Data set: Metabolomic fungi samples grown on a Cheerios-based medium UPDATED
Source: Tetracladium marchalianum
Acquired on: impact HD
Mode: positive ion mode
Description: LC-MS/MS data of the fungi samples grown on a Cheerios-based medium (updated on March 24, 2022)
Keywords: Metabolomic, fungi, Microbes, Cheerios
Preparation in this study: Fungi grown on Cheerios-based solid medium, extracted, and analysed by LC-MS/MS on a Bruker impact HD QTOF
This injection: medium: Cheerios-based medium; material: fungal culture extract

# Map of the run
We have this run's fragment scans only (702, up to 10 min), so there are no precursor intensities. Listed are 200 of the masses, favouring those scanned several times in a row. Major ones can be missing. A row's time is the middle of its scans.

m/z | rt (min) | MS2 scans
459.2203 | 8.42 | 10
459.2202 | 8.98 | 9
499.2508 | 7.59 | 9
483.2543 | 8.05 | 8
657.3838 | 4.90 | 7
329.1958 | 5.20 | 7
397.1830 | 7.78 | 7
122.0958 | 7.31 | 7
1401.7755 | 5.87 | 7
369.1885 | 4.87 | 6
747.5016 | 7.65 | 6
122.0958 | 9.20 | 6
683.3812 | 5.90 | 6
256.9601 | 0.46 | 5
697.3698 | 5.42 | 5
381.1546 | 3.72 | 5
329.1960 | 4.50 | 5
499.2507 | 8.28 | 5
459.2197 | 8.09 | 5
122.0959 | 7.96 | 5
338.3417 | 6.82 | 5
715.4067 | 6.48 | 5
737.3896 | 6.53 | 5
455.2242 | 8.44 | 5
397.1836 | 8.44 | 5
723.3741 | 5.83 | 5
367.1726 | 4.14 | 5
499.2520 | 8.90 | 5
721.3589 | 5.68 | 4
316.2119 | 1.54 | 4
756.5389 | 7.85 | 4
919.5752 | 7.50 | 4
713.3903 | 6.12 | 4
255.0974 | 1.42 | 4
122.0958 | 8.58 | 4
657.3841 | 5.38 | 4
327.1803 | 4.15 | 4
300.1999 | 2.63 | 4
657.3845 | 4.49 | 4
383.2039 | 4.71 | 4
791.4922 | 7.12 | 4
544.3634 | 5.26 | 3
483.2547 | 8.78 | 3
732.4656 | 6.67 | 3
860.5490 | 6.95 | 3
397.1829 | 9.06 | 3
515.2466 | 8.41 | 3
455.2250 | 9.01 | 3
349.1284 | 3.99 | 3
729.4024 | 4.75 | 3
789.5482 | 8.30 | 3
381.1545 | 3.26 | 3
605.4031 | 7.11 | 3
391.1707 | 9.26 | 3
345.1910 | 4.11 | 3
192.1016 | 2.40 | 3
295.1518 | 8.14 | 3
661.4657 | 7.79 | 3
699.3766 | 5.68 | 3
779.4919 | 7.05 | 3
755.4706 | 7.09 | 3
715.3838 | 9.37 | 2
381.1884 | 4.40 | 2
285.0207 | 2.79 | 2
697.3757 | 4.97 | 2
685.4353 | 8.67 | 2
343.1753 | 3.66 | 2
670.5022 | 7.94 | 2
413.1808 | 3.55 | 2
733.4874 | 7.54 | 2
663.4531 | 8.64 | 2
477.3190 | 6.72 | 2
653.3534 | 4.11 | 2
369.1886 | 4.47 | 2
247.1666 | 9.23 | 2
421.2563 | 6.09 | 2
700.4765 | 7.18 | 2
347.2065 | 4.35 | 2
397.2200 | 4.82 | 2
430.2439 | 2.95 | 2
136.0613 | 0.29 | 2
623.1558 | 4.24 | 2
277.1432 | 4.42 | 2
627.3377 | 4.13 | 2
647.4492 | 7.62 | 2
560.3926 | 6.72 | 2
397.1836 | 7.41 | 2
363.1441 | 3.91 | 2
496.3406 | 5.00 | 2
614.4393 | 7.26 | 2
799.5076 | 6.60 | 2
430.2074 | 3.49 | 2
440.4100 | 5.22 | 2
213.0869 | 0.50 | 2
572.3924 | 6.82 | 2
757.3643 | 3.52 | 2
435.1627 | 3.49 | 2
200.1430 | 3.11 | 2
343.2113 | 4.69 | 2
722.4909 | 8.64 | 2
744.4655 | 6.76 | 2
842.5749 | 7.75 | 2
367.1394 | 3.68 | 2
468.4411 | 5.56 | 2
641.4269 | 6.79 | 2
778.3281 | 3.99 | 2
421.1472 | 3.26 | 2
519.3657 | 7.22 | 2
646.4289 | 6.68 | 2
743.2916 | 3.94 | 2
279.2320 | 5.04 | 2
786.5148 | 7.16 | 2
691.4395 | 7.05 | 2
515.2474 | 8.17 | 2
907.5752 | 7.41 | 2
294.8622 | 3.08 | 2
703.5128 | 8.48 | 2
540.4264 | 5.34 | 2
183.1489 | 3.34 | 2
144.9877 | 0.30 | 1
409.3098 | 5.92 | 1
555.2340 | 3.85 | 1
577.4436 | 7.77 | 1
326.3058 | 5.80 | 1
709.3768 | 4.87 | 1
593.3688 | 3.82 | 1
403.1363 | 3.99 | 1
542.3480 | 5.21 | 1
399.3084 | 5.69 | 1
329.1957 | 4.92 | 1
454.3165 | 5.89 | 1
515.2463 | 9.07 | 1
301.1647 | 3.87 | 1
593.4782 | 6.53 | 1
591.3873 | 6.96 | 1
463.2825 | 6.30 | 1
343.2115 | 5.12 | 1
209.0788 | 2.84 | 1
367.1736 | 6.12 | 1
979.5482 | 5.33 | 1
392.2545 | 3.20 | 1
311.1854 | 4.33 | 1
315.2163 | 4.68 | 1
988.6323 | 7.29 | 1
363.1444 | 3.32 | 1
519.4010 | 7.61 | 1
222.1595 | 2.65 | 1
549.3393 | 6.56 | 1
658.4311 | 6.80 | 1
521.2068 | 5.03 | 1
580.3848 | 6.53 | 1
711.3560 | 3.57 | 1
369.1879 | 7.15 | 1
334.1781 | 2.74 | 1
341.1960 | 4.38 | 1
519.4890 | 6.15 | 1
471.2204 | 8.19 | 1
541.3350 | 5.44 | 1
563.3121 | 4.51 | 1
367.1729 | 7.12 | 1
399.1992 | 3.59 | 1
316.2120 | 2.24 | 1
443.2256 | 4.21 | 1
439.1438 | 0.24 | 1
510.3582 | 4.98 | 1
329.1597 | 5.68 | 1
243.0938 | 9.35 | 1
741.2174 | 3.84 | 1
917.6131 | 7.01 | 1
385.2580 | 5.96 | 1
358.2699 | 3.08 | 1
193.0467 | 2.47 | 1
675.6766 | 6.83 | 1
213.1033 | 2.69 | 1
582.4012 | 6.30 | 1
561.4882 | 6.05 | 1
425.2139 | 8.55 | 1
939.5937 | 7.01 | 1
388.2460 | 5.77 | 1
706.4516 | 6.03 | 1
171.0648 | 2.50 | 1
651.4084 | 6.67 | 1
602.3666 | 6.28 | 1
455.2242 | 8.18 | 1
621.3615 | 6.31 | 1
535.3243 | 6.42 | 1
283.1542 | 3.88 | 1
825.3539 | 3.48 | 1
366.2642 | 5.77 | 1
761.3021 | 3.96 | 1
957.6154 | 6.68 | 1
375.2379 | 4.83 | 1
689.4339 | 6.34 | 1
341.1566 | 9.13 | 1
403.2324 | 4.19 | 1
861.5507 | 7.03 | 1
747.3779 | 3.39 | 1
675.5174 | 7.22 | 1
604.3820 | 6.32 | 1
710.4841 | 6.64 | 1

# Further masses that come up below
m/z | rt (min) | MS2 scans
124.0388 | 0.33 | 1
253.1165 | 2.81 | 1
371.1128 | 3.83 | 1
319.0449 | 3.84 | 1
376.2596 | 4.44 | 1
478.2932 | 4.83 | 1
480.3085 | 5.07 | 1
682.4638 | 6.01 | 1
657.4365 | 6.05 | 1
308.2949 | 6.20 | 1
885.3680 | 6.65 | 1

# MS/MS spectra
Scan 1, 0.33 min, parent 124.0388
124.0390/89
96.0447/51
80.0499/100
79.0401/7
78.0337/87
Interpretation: Likely nicotinic acid, O=C(O)c1cccnc1 (C6H5NO2, [M+H]+). (p = 0.89). Likely class: Pyridines and derivatives.
Possible structures for C6H5NO2 [M+H]+ (probability): nicotinic acid, O=C(O)c1cccnc1: 89%; other: 11%
Peak formulas, by exact mass: 78.0337 = C5H4N+; 80.0499 = C5H6N+; 96.0447 = C5H6NO+; 124.0390 = C6H6NO2+ (precursor)

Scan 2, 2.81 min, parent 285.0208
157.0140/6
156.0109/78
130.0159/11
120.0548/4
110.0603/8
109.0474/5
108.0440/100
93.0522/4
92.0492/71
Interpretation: Level 2: Sulfachloropyridazine | C10H9ClN4O2S | [M+H]+ | c1cc(Cl)nnc1NS(=O)(=O)c1ccc(N)cc1.
Peak formulas, by exact mass: 92.0492 = C6H6N+; 108.0440 = C6H6NO+; 110.0603 = C6H8NO+; 120.0548 = C6H6N3+; 130.0159 = C4H5ClN3+; 156.0109 = C6H6NO2S+

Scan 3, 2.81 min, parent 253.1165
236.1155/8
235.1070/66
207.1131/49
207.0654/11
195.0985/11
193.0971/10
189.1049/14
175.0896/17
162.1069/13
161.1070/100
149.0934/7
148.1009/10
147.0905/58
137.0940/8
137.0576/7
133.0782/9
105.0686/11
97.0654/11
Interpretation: [M+H]+ of C12H16N2O4; a weak lead is 3-ethyl-2,5-pyrazinedipropanoic acid, CCc1nc(CCC(=O)O)cnc1CCC(=O)O or something close to it. (p = 0.52).
Possible structures for C12H16N2O4 [M+H]+ (probability): 3-ethyl-2,5-pyrazinedipropanoic acid, CCc1nc(CCC(=O)O)cnc1CCC(=O)O: 43%; Cc1nc(CCC(=O)O)c(C)nc1CCC(=O)O: 11%; O=C(O)CCCc1cnc(CCCC(=O)O)cn1 (in silico): 3%; other: 43%
Peak formulas, by exact mass: 97.0654 = C6H9O+; 105.0686 = C8H9+; 147.0905 = C9H11N2+; 161.1070 = C10H13N2+; 193.0971 = C10H13N2O2+; 207.0654 = C11H11O4+; 207.1131 = C11H15N2O2+; 235.1070 = C12H15N2O3+

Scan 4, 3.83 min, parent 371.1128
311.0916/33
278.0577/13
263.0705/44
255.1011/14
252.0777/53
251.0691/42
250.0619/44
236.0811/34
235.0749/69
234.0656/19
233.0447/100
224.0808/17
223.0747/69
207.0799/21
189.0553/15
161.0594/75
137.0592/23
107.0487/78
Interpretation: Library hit: methyl 3-(4-hydroxyphenyl)-2-[(4-hydroxyphenyl)methyl]-4-methoxy-5-oxofuran-2-carboxylate; C20H18O7; [M+H]+; COC(=O)C1(Cc2ccc(O)cc2)OC(=O)C(OC)=C1c1ccc(O)cc1.
Peak formulas, by exact mass: 107.0487 = C7H7O+ hydroxybenzyl; 161.0594 = C10H9O2+; 207.0799 = C15H11O+; 223.0747 = C15H11O2+; 233.0447 = C12H9O5+; 235.0749 = C16H11O2+; 250.0619 = C16H10O3+•; 251.0691 = C16H11O3+; 252.0777 = C16H12O3+•; 255.1011 = C16H15O3+; 263.0705 = C17H11O3+; 278.0577 = C17H10O4+•; 311.0916 = C18H15O5+

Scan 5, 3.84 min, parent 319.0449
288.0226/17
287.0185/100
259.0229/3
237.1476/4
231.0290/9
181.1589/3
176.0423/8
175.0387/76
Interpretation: [M+H]+ of C15H10O8; best candidate, uncertain: Lateropyrone, COC(=O)c1oc(=O)c2c(O)c3c(=O)cc(C)oc3cc2c1O. (p = 0.61).
Possible structures for C15H10O8 [M+H]+ (probability): Lateropyrone, COC(=O)c1oc(=O)c2c(O)c3c(=O)cc(C)oc3cc2c1O: 61%; COC(=O)c1c(C)c2c(=O)cc(O)c3c(O)oc(O)c(c1=O)c32: 25%; other: 14%
Peak formulas, by exact mass: 175.0387 = C10H7O3+; 231.0290 = C12H7O5+

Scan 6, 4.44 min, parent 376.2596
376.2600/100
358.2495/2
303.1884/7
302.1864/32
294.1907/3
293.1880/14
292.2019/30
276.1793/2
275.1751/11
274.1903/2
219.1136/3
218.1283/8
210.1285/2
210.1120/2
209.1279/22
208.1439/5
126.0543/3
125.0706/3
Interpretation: Likely CC(C)(C)C(=O)Nc1cc(NC(=O)C(C)(C)C)cc(NC(=O)C(C)(C)C)c1 (C21H33N3O3, [M+H]+). (p = 0.71).
Possible structures for C21H33N3O3 [M+H]+ (probability): CC(C)(C)C(=O)Nc1cc(NC(=O)C(C)(C)C)cc(NC(=O)C(C)(C)C)c1: 71%; other: 29%
Peak formulas, by exact mass: 125.0706 = C6H9N2O+; 126.0543 = C6H8NO2+; 208.1439 = C11H18N3O+; 209.1279 = C11H17N2O2+; 210.1120 = C11H16NO3+; 218.1283 = C12H16N3O+; 274.1903 = C16H24N3O+; 275.1751 = C16H23N2O2+; 292.2019 = C16H26N3O2+; 302.1864 = C17H24N3O2+; 358.2495 = C21H32N3O2+; 376.2600 = C21H34N3O3+ (precursor)

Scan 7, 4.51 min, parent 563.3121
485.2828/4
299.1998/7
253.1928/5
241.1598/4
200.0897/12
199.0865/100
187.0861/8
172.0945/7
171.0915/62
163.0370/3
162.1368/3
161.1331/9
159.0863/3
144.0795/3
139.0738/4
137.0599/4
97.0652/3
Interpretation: Likely Teraspiridole A, CC(=O)OC1CC2C(C)(C)OC(=O)C=CC2(C)C2CCC3(C)OC4(CC3C12C)c1ccccc1N1C(=O)C(C)NC14 (C33H42N2O6, [M+H]+). (p = 0.82).
Possible structures for C33H42N2O6 [M+H]+ (probability): Teraspiridole A, CC(=O)OC1CC2C(C)(C)OC(=O)C=CC2(C)C2CCC3(C)OC4(CC3C12C)c1ccccc1N1C(=O)C(C)NC14: 82%; other: 18%
Peak formulas, by exact mass: 171.0915 = C11H11N2+; 187.0861 = C11H11N2O+; 199.0865 = C12H11N2O+; 299.1998 = C20H27O2+

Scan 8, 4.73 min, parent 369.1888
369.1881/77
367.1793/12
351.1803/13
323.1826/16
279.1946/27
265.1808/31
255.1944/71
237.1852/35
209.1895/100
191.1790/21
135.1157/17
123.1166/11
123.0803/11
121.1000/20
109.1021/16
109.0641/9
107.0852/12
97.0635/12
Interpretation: [M+Na]+ of C17H30O7; a weak lead is 3-Hydroxytetradecane-1,3,4-tricarboxylate, CCCCCCCCCCC(C(=O)O)C(O)(CCC(=O)O)C(=O)O or something close to it. (p = 0.58).
Possible structures for C17H30O7 [M+Na]+ (probability): 3-Hydroxytetradecane-1,3,4-tricarboxylate, CCCCCCCCCCC(C(=O)O)C(O)(CCC(=O)O)C(=O)O: 37%; 2-hydroxytetradecane-1,2,3-tricarboxylic acid, CCCCCCCCCCCC(C(=O)O)C(O)(CC(=O)O)C(=O)O: 12%; other: 51%
Peak formulas, by exact mass: 107.0852 = C8H11+; 109.0641 = C7H9O+; 121.1000 = C9H13+; 123.0803 = C8H11O+; 123.1166 = C9H15+; 135.1157 = C10H15+; 191.1790 = C14H23+; 209.1895 = C14H25O+; 237.1852 = C15H25O2+; 255.1944 = C15H27O3+; 323.1826 = C16H28NaO5+; 369.1881 = C17H30NaO7+ (precursor)

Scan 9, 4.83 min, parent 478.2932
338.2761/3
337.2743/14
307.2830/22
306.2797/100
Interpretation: [M+H]+ of C23H44NO7P; a weak lead is GP-NAE 18:2, CCCCCC=CCC=CCCCCCCCC(=O)NCCOP(=O)(O)OCC(O)CO or something close to it. (p = 0.56).
Peak formulas, by exact mass: 306.2797 = C20H36NO+; 337.2743 = C21H37O3+

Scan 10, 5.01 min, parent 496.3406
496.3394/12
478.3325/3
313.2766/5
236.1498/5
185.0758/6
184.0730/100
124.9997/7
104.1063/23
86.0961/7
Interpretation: lysophosphatidylcholine; LPC 16:0; C24H50NO7P; [M+H]+. The spectrum gives chain length, not branching or attachment site.
Peak formulas, by exact mass: 86.0961 = C5H12N+; 104.1063 = C5H14NO+; 124.9997 = C2H6O4P+; 184.0730 = C5H15NO4P+; 496.3394 = C24H51NO7P+ (precursor)

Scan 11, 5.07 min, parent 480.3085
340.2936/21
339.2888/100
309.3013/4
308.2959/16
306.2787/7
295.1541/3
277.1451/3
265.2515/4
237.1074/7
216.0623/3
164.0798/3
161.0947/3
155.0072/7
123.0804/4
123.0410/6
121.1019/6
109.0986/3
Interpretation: lysophosphatidylethanolamine; LPE 18:1; C23H46NO7P; [M+H]+.
Peak formulas, by exact mass: 123.0804 = C8H11O+; 265.2515 = C18H33O+; 306.2787 = C20H36NO+; 339.2888 = C21H39O3+

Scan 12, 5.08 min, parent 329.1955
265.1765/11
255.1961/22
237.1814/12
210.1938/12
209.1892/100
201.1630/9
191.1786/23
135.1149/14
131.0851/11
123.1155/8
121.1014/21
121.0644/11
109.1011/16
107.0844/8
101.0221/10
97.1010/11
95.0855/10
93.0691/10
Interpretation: C17H28O6, [M+H]+: 2-[(1S)-1-carboxyundecyl]-5-oxotetrahydrofuran-2-carboxylic acid or an isomer (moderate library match). CCCCCCCCCCC(C(=O)O)C1(C(=O)O)CCC(=O)O1 The spectrum does not place double bonds or branches.
Peak formulas, by exact mass: 93.0691 = C7H9+; 95.0855 = C7H11+; 101.0221 = C4H5O3+; 107.0844 = C8H11+; 109.1011 = C8H13+; 121.0644 = C8H9O+; 121.1014 = C9H13+; 131.0851 = C10H11+; 191.1786 = C14H23+; 201.1630 = C15H21+; 209.1892 = C14H25O+; 255.1961 = C15H27O3+

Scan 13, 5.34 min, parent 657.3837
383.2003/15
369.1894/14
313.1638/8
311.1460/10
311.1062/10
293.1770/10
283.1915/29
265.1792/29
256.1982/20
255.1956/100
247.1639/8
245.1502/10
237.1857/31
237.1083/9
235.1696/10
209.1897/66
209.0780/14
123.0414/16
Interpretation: [2M+H]+ of C17H28O6; a weak lead is CCCCCCCCCCC(C(=O)O)C1(C(=O)O)CCC(=O)O1 or something close to it. This ion alone may not settle the call. (p = 0.65).
Peak formulas, by exact mass: 209.1897 = C14H25O+; 235.1696 = C15H23O2+; 255.1956 = C15H27O3+; 265.1792 = C16H25O3+; 311.1062 = C22H15O2+; 313.1638 = C16H25O6+; 369.1894 = C19H29O7+

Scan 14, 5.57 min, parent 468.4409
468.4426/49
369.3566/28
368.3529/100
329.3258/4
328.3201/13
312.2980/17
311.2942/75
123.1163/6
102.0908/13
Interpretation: [M+H]+ of C29H57NO3; a weak lead is CCCCCCCCCCCCCCCCCC(=O)OCCN1C(C)(C)CC(O)CC1(C)C or something close to it. (p = 0.63). Likely class: Fatty Acyls.
Peak formulas, by exact mass: 102.0908 = C5H12NO+; 123.1163 = C9H15+; 311.2942 = C20H39O2+; 328.3201 = C20H42NO2+; 368.3529 = C23H46NO2+; 468.4426 = C29H58NO3+ (precursor)

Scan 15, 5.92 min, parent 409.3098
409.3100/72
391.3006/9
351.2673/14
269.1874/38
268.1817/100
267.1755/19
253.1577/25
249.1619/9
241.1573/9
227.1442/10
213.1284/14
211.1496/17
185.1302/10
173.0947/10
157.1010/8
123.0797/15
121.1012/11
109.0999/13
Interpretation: [M+H]+ of C28H40O2; best candidate, uncertain: 25-hydroxyergosta-4,6,8(14),22-tetraen-3-one, CC(C=CC(C)C(C)(C)O)C1CCC2=C3C=CC4=CC(=O)CCC4(C)C3CCC21C. (p = 0.55).
Possible structures for C28H40O2 [M+H]+ (probability): 25-hydroxyergosta-4,6,8(14),22-tetraen-3-one, CC(C=CC(C)C(C)(C)O)C1CCC2=C3C=CC4=CC(=O)CCC4(C)C3CCC21C: 55%; other: 45%
Peak formulas, by exact mass: 121.1012 = C9H13+; 123.0797 = C8H11O+; 157.1010 = C12H13+; 241.1573 = C17H21O+; 249.1619 = C19H21+; 253.1577 = C18H21O+; 268.1817 = C19H24O+•; 351.2673 = C25H35O+; 391.3006 = C28H39O+; 409.3100 = C28H41O2+ (precursor)

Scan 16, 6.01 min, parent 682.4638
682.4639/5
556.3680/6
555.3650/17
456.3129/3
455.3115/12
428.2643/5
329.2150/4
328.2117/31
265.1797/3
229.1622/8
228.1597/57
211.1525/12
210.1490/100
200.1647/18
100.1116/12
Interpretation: [M+H]+, C36H63N3O9, N1(C)C(=O)C(C(C)C)OC(=O)C(C(C)CC)N(C)C(=O)C(C(C)C)OC(=O)C(C(C)CC)N(C)C(=O)C(C(C)C)OC(=O)C1C(C)CC, Enniatin A [level 2] Regioisomers cannot be ruled out by MS2.
Peak formulas, by exact mass: 100.1116 = C6H14N+; 200.1647 = C11H22NO2+; 210.1490 = C12H20NO2+; 228.1597 = C12H22NO3+; 328.2117 = C17H30NO5+; 428.2643 = C22H38NO7+; 455.3115 = C24H43N2O6+; 682.4639 = C36H64N3O9+ (precursor)

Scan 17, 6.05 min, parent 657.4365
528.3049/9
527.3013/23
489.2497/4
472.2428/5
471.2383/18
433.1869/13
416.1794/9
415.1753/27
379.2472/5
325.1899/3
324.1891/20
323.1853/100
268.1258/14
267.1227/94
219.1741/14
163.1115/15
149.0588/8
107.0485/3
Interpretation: [M+H]+ of C39H60O8; best candidate, uncertain: CC(C)(C)c1cc(CCC(=O)OCC(CO)(CO)COC(=O)CCc2cc(C(C)(C)C)c(O)c(C(C)(C)C)c2)cc(C(C)(C)C)c1O. (p = 0.65).
Possible structures for C39H60O8 [M+H]+ (probability): CC(C)(C)c1cc(CCC(=O)OCC(CO)(CO)COC(=O)CCc2cc(C(C)(C)C)c(O)c(C(C)(C)C)c2)cc(C(C)(C)C)c1O: 65%; CC(C)(C)c1cc(CCC(=O)OCC(C)(COC(=O)CCc2cc(C(C)(C)C)c(O)c(C(C)(C)C)c2)C(O)O)cc(C(C)(C)C)c1O: 7%; other: 28%
Peak formulas, by exact mass: 149.0588 = C9H9O2+; 163.1115 = C11H15O+; 219.1741 = C15H23O+; 267.1227 = C14H19O5+; 323.1853 = C18H27O5+; 379.2472 = C22H35O5+; 415.1753 = C23H27O7+; 433.1869 = C23H29O8+; 471.2383 = C27H35O7+; 527.3013 = C31H43O7+

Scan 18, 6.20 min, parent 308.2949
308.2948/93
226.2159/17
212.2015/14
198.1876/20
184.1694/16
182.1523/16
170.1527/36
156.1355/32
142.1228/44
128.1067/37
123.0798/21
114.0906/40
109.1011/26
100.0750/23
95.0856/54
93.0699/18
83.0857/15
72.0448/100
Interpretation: A weak lead: FA 18:2 amide of dimethylamine, C20H37NO, [M+H]+. (p = 0.58).
Peak formulas, by exact mass: 72.0448 = C3H6NO+; 83.0857 = C6H11+; 93.0699 = C7H9+; 95.0856 = C7H11+; 100.0750 = C5H10NO+; 109.1011 = C8H13+; 114.0906 = C6H12NO+; 123.0798 = C8H11O+; 128.1067 = C7H14NO+; 142.1228 = C8H16NO+; 170.1527 = C10H20NO+; 184.1694 = C11H22NO+; 212.2015 = C13H26NO+; 226.2159 = C14H28NO+; 308.2948 = C20H38NO+ (precursor)

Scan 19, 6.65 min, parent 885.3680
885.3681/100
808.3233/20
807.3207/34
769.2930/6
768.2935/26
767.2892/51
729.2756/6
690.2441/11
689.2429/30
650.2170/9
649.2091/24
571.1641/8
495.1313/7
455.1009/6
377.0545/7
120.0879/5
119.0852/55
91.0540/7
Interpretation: [M+H]+ of C53H58O8P2; best candidate, uncertain: CC(C)(c1ccccc1)c1ccc(OP2(=O)OCC3(CO2)COP(=O)(Oc2ccc(C(C)(C)c4ccccc4)cc2C(C)(C)c2ccccc2)OC3)c(C(C)(C)c2ccccc2)c1. (p = 0.55).
Possible structures for C53H58O8P2 [M+H]+ (probability): CC(C)(c1ccccc1)c1ccc(OP2(=O)OCC3(CO2)COP(=O)(Oc2ccc(C(C)(C)c4ccccc4)cc2C(C)(C)c2ccccc2)OC3)c(C(C)(C)c2ccccc2)c1: 55%; other: 45%
Peak formulas, by exact mass: 91.0540 = C7H7+; 119.0852 = C9H11+; 495.1313 = C23H29O8P2+; 729.2756 = C41H47O8P2+; 807.3207 = C47H53O8P2+; 808.3233 = C47H54O8P2+•; 885.3681 = C53H59O8P2+ (precursor)

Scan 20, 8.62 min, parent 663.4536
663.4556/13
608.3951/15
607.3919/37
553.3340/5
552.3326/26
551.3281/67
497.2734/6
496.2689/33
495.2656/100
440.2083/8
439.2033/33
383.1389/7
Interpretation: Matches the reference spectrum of Tris(2,4-di-tert-butylphenyl)phosphate. Formula C42H63O4P, ion [M+H]+, structure CC(C)(C)c1ccc(OP(=O)(Oc2ccc(C(C)(C)C)cc2C(C)(C)C)Oc2ccc(C(C)(C)C)cc2C(C)(C)C)c(C(C)(C)C)c1.
Peak formulas, by exact mass: 383.1389 = C22H24O4P+; 439.2033 = C26H32O4P+; 495.2656 = C30H40O4P+; 551.3281 = C34H48O4P+; 607.3919 = C38H56O4P+; 663.4556 = C42H64O4P+ (precursor)

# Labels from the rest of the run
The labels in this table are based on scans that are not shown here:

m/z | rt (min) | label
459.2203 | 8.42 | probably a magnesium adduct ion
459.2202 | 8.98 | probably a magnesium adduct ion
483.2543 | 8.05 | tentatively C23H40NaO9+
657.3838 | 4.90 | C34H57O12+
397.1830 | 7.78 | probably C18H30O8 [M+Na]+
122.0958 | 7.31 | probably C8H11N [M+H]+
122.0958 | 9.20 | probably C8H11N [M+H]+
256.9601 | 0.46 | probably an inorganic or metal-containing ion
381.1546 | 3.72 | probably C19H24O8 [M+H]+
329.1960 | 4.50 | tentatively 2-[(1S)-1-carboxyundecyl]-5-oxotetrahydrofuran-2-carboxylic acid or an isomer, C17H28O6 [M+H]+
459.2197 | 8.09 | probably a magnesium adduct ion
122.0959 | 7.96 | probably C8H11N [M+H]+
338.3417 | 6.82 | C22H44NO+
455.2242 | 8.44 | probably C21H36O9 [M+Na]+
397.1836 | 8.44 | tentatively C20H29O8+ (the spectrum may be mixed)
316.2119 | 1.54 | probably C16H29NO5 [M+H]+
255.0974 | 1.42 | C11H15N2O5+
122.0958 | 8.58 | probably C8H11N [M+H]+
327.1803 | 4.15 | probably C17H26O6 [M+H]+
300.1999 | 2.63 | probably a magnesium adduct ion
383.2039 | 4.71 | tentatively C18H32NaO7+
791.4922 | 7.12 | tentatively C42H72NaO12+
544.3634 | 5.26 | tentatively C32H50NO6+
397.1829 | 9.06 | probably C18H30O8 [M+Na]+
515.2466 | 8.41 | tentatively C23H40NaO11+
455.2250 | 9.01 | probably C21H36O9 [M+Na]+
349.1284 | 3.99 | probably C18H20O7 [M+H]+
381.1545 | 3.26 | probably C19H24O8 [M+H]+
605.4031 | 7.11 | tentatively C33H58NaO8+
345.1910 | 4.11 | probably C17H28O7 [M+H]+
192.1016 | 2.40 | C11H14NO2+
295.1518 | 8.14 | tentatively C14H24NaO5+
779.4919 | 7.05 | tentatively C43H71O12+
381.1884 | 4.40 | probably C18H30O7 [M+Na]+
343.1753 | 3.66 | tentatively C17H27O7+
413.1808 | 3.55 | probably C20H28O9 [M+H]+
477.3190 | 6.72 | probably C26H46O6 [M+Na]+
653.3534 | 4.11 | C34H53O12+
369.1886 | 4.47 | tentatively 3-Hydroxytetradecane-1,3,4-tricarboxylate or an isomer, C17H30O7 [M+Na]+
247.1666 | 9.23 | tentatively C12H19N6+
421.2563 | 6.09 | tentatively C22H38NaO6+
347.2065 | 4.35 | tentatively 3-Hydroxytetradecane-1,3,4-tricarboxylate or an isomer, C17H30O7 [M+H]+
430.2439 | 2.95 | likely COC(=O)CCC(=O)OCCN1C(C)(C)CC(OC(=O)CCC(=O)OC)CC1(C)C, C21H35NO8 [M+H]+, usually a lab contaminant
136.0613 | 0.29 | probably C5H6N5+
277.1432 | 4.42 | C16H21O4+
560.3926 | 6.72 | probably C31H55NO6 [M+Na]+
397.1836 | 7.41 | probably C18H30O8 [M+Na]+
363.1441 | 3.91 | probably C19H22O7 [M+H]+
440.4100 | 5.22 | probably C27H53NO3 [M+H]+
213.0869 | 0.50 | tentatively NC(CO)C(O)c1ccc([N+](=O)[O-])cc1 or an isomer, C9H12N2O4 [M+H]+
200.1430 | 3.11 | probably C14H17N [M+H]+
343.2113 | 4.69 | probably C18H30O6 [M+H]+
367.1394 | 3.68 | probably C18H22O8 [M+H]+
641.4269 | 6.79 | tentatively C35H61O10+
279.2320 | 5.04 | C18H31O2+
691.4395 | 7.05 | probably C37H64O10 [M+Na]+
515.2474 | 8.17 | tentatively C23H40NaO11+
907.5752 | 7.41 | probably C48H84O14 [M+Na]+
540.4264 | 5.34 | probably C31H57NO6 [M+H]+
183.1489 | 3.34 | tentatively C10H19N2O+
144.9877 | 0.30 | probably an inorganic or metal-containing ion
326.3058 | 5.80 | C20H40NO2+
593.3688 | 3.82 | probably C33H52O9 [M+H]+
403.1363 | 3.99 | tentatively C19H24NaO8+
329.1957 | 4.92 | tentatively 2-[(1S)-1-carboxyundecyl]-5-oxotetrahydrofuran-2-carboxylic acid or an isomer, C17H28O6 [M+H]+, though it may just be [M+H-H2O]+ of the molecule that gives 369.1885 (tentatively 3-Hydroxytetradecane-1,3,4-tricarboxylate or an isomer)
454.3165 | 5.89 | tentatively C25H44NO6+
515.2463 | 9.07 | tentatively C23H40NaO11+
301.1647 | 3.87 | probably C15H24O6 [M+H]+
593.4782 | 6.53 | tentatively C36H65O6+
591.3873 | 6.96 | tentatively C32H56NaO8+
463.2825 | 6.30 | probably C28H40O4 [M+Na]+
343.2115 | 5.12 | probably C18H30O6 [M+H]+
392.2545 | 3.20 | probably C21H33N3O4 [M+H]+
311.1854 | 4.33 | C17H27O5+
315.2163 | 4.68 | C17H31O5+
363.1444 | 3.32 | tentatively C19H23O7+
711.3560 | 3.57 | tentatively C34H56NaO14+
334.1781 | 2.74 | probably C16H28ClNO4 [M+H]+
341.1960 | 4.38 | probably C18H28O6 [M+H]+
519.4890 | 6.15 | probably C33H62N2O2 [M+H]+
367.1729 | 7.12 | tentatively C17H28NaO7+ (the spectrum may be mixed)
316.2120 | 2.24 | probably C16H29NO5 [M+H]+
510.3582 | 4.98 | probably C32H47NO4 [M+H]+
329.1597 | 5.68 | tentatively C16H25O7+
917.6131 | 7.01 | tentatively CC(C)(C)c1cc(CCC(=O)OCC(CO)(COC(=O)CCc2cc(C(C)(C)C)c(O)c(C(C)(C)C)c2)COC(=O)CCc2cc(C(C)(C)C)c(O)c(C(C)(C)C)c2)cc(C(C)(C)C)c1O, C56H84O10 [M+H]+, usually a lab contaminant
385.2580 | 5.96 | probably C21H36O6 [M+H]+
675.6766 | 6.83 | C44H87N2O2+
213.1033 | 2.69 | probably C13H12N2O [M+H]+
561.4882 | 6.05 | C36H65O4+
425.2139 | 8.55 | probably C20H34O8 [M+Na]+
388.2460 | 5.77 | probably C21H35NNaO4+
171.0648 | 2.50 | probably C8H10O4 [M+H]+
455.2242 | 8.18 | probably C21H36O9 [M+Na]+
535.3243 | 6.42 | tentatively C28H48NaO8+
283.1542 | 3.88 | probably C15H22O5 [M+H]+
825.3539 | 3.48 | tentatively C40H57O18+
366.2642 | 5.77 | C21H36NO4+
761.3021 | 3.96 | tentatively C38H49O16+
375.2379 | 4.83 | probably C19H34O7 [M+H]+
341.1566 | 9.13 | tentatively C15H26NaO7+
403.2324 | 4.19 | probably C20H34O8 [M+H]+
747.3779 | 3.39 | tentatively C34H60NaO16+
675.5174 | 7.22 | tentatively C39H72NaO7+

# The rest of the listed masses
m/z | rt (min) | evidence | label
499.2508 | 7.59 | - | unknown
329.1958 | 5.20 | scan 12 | tentatively 2-[(1S)-1-carboxyundecyl]-5-oxotetrahydrofuran-2-carboxylic acid or an isomer, C17H28O6 [M+H]+
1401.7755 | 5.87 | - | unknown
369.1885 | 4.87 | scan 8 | tentatively 3-Hydroxytetradecane-1,3,4-tricarboxylate or an isomer, C17H30O7 [M+Na]+
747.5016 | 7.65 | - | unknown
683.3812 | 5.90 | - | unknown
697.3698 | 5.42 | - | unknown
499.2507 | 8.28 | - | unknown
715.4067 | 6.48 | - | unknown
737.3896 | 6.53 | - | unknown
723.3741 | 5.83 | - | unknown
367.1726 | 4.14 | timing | probably [M+Na]+ of the molecule that gives 345.1910 (C17H28O7)
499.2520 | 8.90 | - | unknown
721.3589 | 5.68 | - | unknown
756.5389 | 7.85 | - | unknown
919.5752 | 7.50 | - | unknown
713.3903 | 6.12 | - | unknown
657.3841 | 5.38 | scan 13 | tentatively CCCCCCCCCCC(C(=O)O)C1(C(=O)O)CCC(=O)O1 or an isomer, C17H28O6 [2M+H]+
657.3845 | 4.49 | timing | probably [2M+H]+ of the molecule that gives 329.1960 (C17H28O6)
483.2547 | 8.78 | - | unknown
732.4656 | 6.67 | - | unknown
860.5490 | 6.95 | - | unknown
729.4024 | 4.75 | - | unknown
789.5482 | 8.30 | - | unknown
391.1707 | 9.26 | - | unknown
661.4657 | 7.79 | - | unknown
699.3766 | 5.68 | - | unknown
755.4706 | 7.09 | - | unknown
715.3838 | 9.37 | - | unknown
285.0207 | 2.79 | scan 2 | putatively Sulfachloropyridazine, C10H9ClN4O2S [M+H]+, often an added standard
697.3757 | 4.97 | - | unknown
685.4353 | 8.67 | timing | probably [M+Na]+ of the molecule that gives 663.4531 (putatively Tris(2,4-di-tert-butylphenyl)phosphate), usually a lab contaminant
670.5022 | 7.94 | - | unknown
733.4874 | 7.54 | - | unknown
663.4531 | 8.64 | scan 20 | putatively Tris(2,4-di-tert-butylphenyl)phosphate, C42H63O4P [M+H]+, usually a lab contaminant
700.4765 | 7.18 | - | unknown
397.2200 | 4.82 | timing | probably [M+Na]+ of the molecule that gives 375.2379 (C19H34O7)
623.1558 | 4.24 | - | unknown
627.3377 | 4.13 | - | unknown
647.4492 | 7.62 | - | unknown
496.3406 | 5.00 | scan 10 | LPC 16:0, C24H50NO7P [M+H]+
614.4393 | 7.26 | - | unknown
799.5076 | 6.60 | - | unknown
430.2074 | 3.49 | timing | probably [M+NH4]+ of the molecule that gives 413.1808 (C20H28O9)
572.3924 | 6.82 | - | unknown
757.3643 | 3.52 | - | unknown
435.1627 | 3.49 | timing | probably [M+Na]+ of the molecule that gives 413.1808 (C20H28O9)
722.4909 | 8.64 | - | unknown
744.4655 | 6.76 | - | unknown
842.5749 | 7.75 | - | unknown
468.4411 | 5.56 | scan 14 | tentatively CCCCCCCCCCCCCCCCCC(=O)OCCN1C(C)(C)CC(O)CC1(C)C or an isomer, C29H57NO3 [M+H]+, usually a lab contaminant
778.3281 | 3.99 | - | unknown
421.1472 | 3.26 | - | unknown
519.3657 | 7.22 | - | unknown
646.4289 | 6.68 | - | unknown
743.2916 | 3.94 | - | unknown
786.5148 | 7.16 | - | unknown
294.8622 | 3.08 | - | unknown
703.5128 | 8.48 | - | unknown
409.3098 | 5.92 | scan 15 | tentatively 25-hydroxyergosta-4,6,8(14),22-tetraen-3-one, C28H40O2 [M+H]+
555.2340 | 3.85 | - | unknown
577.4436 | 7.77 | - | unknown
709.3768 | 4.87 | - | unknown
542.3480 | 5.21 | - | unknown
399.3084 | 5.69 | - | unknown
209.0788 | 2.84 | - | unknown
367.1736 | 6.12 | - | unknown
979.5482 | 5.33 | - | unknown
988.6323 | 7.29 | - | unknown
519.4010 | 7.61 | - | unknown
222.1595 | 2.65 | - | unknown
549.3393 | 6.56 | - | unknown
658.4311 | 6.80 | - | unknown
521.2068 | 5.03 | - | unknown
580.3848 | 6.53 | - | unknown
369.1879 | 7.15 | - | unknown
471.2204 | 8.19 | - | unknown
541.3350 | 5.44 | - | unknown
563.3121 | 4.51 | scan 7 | likely Teraspiridole A, C33H42N2O6 [M+H]+
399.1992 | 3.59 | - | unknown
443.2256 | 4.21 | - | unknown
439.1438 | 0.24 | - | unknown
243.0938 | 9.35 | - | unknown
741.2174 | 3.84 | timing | probably [2M+H]+ of the molecule that gives 371.1128 (C20H18O7)
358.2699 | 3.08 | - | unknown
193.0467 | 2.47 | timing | probably [M+Na]+ of the molecule that gives 171.0648 (C8H10O4)
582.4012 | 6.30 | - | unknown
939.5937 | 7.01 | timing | probably [M+Na]+ of the molecule that gives 917.6131 (C56H84O10), usually a lab contaminant
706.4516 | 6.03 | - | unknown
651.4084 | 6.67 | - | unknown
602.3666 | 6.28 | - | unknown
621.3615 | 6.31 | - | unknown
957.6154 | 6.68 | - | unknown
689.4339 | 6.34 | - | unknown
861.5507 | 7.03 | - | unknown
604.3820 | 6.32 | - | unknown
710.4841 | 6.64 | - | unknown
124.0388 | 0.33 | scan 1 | likely nicotinic acid, C6H5NO2 [M+H]+
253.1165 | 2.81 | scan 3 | tentatively 3-ethyl-2,5-pyrazinedipropanoic acid or an isomer, C12H16N2O4 [M+H]+
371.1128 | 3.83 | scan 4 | putatively methyl 3-(4-hydroxyphenyl)-2-[(4-hydroxyphenyl)methyl]-4-methoxy-5-oxofuran-2-carboxylate, C20H18O7 [M+H]+
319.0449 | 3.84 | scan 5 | tentatively Lateropyrone, C15H10O8 [M+H]+
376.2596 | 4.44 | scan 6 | likely CC(C)(C)C(=O)Nc1cc(NC(=O)C(C)(C)C)cc(NC(=O)C(C)(C)C)c1, C21H33N3O3 [M+H]+, usually a lab contaminant
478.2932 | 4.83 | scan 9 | tentatively GP-NAE 18:2 or an isomer, C23H44NO7P [M+H]+
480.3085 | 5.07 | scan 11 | LPE 18:1, C23H46NO7P [M+H]+
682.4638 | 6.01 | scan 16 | putatively Enniatin A or an isomer, C36H63N3O9 [M+H]+
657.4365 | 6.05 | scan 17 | tentatively CC(C)(C)c1cc(CCC(=O)OCC(CO)(CO)COC(=O)CCc2cc(C(C)(C)C)c(O)c(C(C)(C)C)c2)cc(C(C)(C)C)c1O, C39H60O8 [M+H]+, usually a lab contaminant
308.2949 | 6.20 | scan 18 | tentatively FA 18:2 amide of dimethylamine, C20H37NO [M+H]+
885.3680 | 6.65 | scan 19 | tentatively CC(C)(c1ccccc1)c1ccc(OP2(=O)OCC3(CO2)COP(=O)(Oc2ccc(C(C)(C)c4ccccc4)cc2C(C)(C)c2ccccc2)OC3)c(C(C)(C)c2ccccc2)c1, C53H58O8P2 [M+H]+, usually a lab contaminant

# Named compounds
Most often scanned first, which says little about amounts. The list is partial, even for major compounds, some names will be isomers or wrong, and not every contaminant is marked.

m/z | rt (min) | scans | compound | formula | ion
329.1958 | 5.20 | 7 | tentatively 2-[(1S)-1-carboxyundecyl]-5-oxotetrahydrofuran-2-carboxylic acid or an isomer | C17H28O6 | [M+H]+
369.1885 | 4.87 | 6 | tentatively 3-Hydroxytetradecane-1,3,4-tricarboxylate or an isomer | C17H30O7 | [M+Na]+
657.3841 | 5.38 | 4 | tentatively CCCCCCCCCCC(C(=O)O)C1(C(=O)O)CCC(=O)O1 or an isomer | C17H28O6 | [2M+H]+
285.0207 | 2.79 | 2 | putatively Sulfachloropyridazine, often an added standard | C10H9ClN4O2S | [M+H]+
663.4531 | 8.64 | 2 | putatively Tris(2,4-di-tert-butylphenyl)phosphate, usually a lab contaminant | C42H63O4P | [M+H]+
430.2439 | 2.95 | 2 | likely COC(=O)CCC(=O)OCCN1C(C)(C)CC(OC(=O)CCC(=O)OC)CC1(C)C, usually a lab contaminant | C21H35NO8 | [M+H]+
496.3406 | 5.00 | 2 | LPC 16:0 | C24H50NO7P | [M+H]+
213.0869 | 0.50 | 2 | tentatively NC(CO)C(O)c1ccc([N+](=O)[O-])cc1 or an isomer | C9H12N2O4 | [M+H]+
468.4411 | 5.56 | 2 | tentatively CCCCCCCCCCCCCCCCCC(=O)OCCN1C(C)(C)CC(O)CC1(C)C or an isomer, usually a lab contaminant | C29H57NO3 | [M+H]+
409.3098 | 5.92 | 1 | tentatively 25-hydroxyergosta-4,6,8(14),22-tetraen-3-one | C28H40O2 | [M+H]+
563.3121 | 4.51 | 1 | likely Teraspiridole A | C33H42N2O6 | [M+H]+
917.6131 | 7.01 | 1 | tentatively CC(C)(C)c1cc(CCC(=O)OCC(CO)(COC(=O)CCc2cc(C(C)(C)C)c(O)c(C(C)(C)C)c2)COC(=O)CCc2cc(C(C)(C)C)c(O)c(C(C)(C)C)c2)cc(C(C)(C)C)c1O, usually a lab contaminant | C56H84O10 | [M+H]+
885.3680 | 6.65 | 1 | tentatively CC(C)(c1ccccc1)c1ccc(OP2(=O)OCC3(CO2)COP(=O)(Oc2ccc(C(C)(C)c4ccccc4)cc2C(C)(C)c2ccccc2)OC3)c(C(C)(C)c2ccccc2)c1, usually a lab contaminant | C53H58O8P2 | [M+H]+
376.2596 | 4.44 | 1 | likely CC(C)(C)C(=O)Nc1cc(NC(=O)C(C)(C)C)cc(NC(=O)C(C)(C)C)c1, usually a lab contaminant | C21H33N3O3 | [M+H]+
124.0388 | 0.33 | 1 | likely nicotinic acid | C6H5NO2 | [M+H]+
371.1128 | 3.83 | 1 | putatively methyl 3-(4-hydroxyphenyl)-2-[(4-hydroxyphenyl)methyl]-4-methoxy-5-oxofuran-2-carboxylate | C20H18O7 | [M+H]+
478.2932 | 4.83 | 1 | tentatively GP-NAE 18:2 or an isomer | C23H44NO7P | [M+H]+
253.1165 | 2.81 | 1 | tentatively 3-ethyl-2,5-pyrazinedipropanoic acid or an isomer | C12H16N2O4 | [M+H]+
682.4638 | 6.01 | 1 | putatively Enniatin A or an isomer | C36H63N3O9 | [M+H]+
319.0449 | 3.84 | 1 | tentatively Lateropyrone | C15H10O8 | [M+H]+
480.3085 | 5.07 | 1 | LPE 18:1 | C23H46NO7P | [M+H]+
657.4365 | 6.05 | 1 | tentatively CC(C)(C)c1cc(CCC(=O)OCC(CO)(CO)COC(=O)CCc2cc(C(C)(C)C)c(O)c(C(C)(C)C)c2)cc(C(C)(C)C)c1O, usually a lab contaminant | C39H60O8 | [M+H]+
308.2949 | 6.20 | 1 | tentatively FA 18:2 amide of dimethylamine | C20H37NO | [M+H]+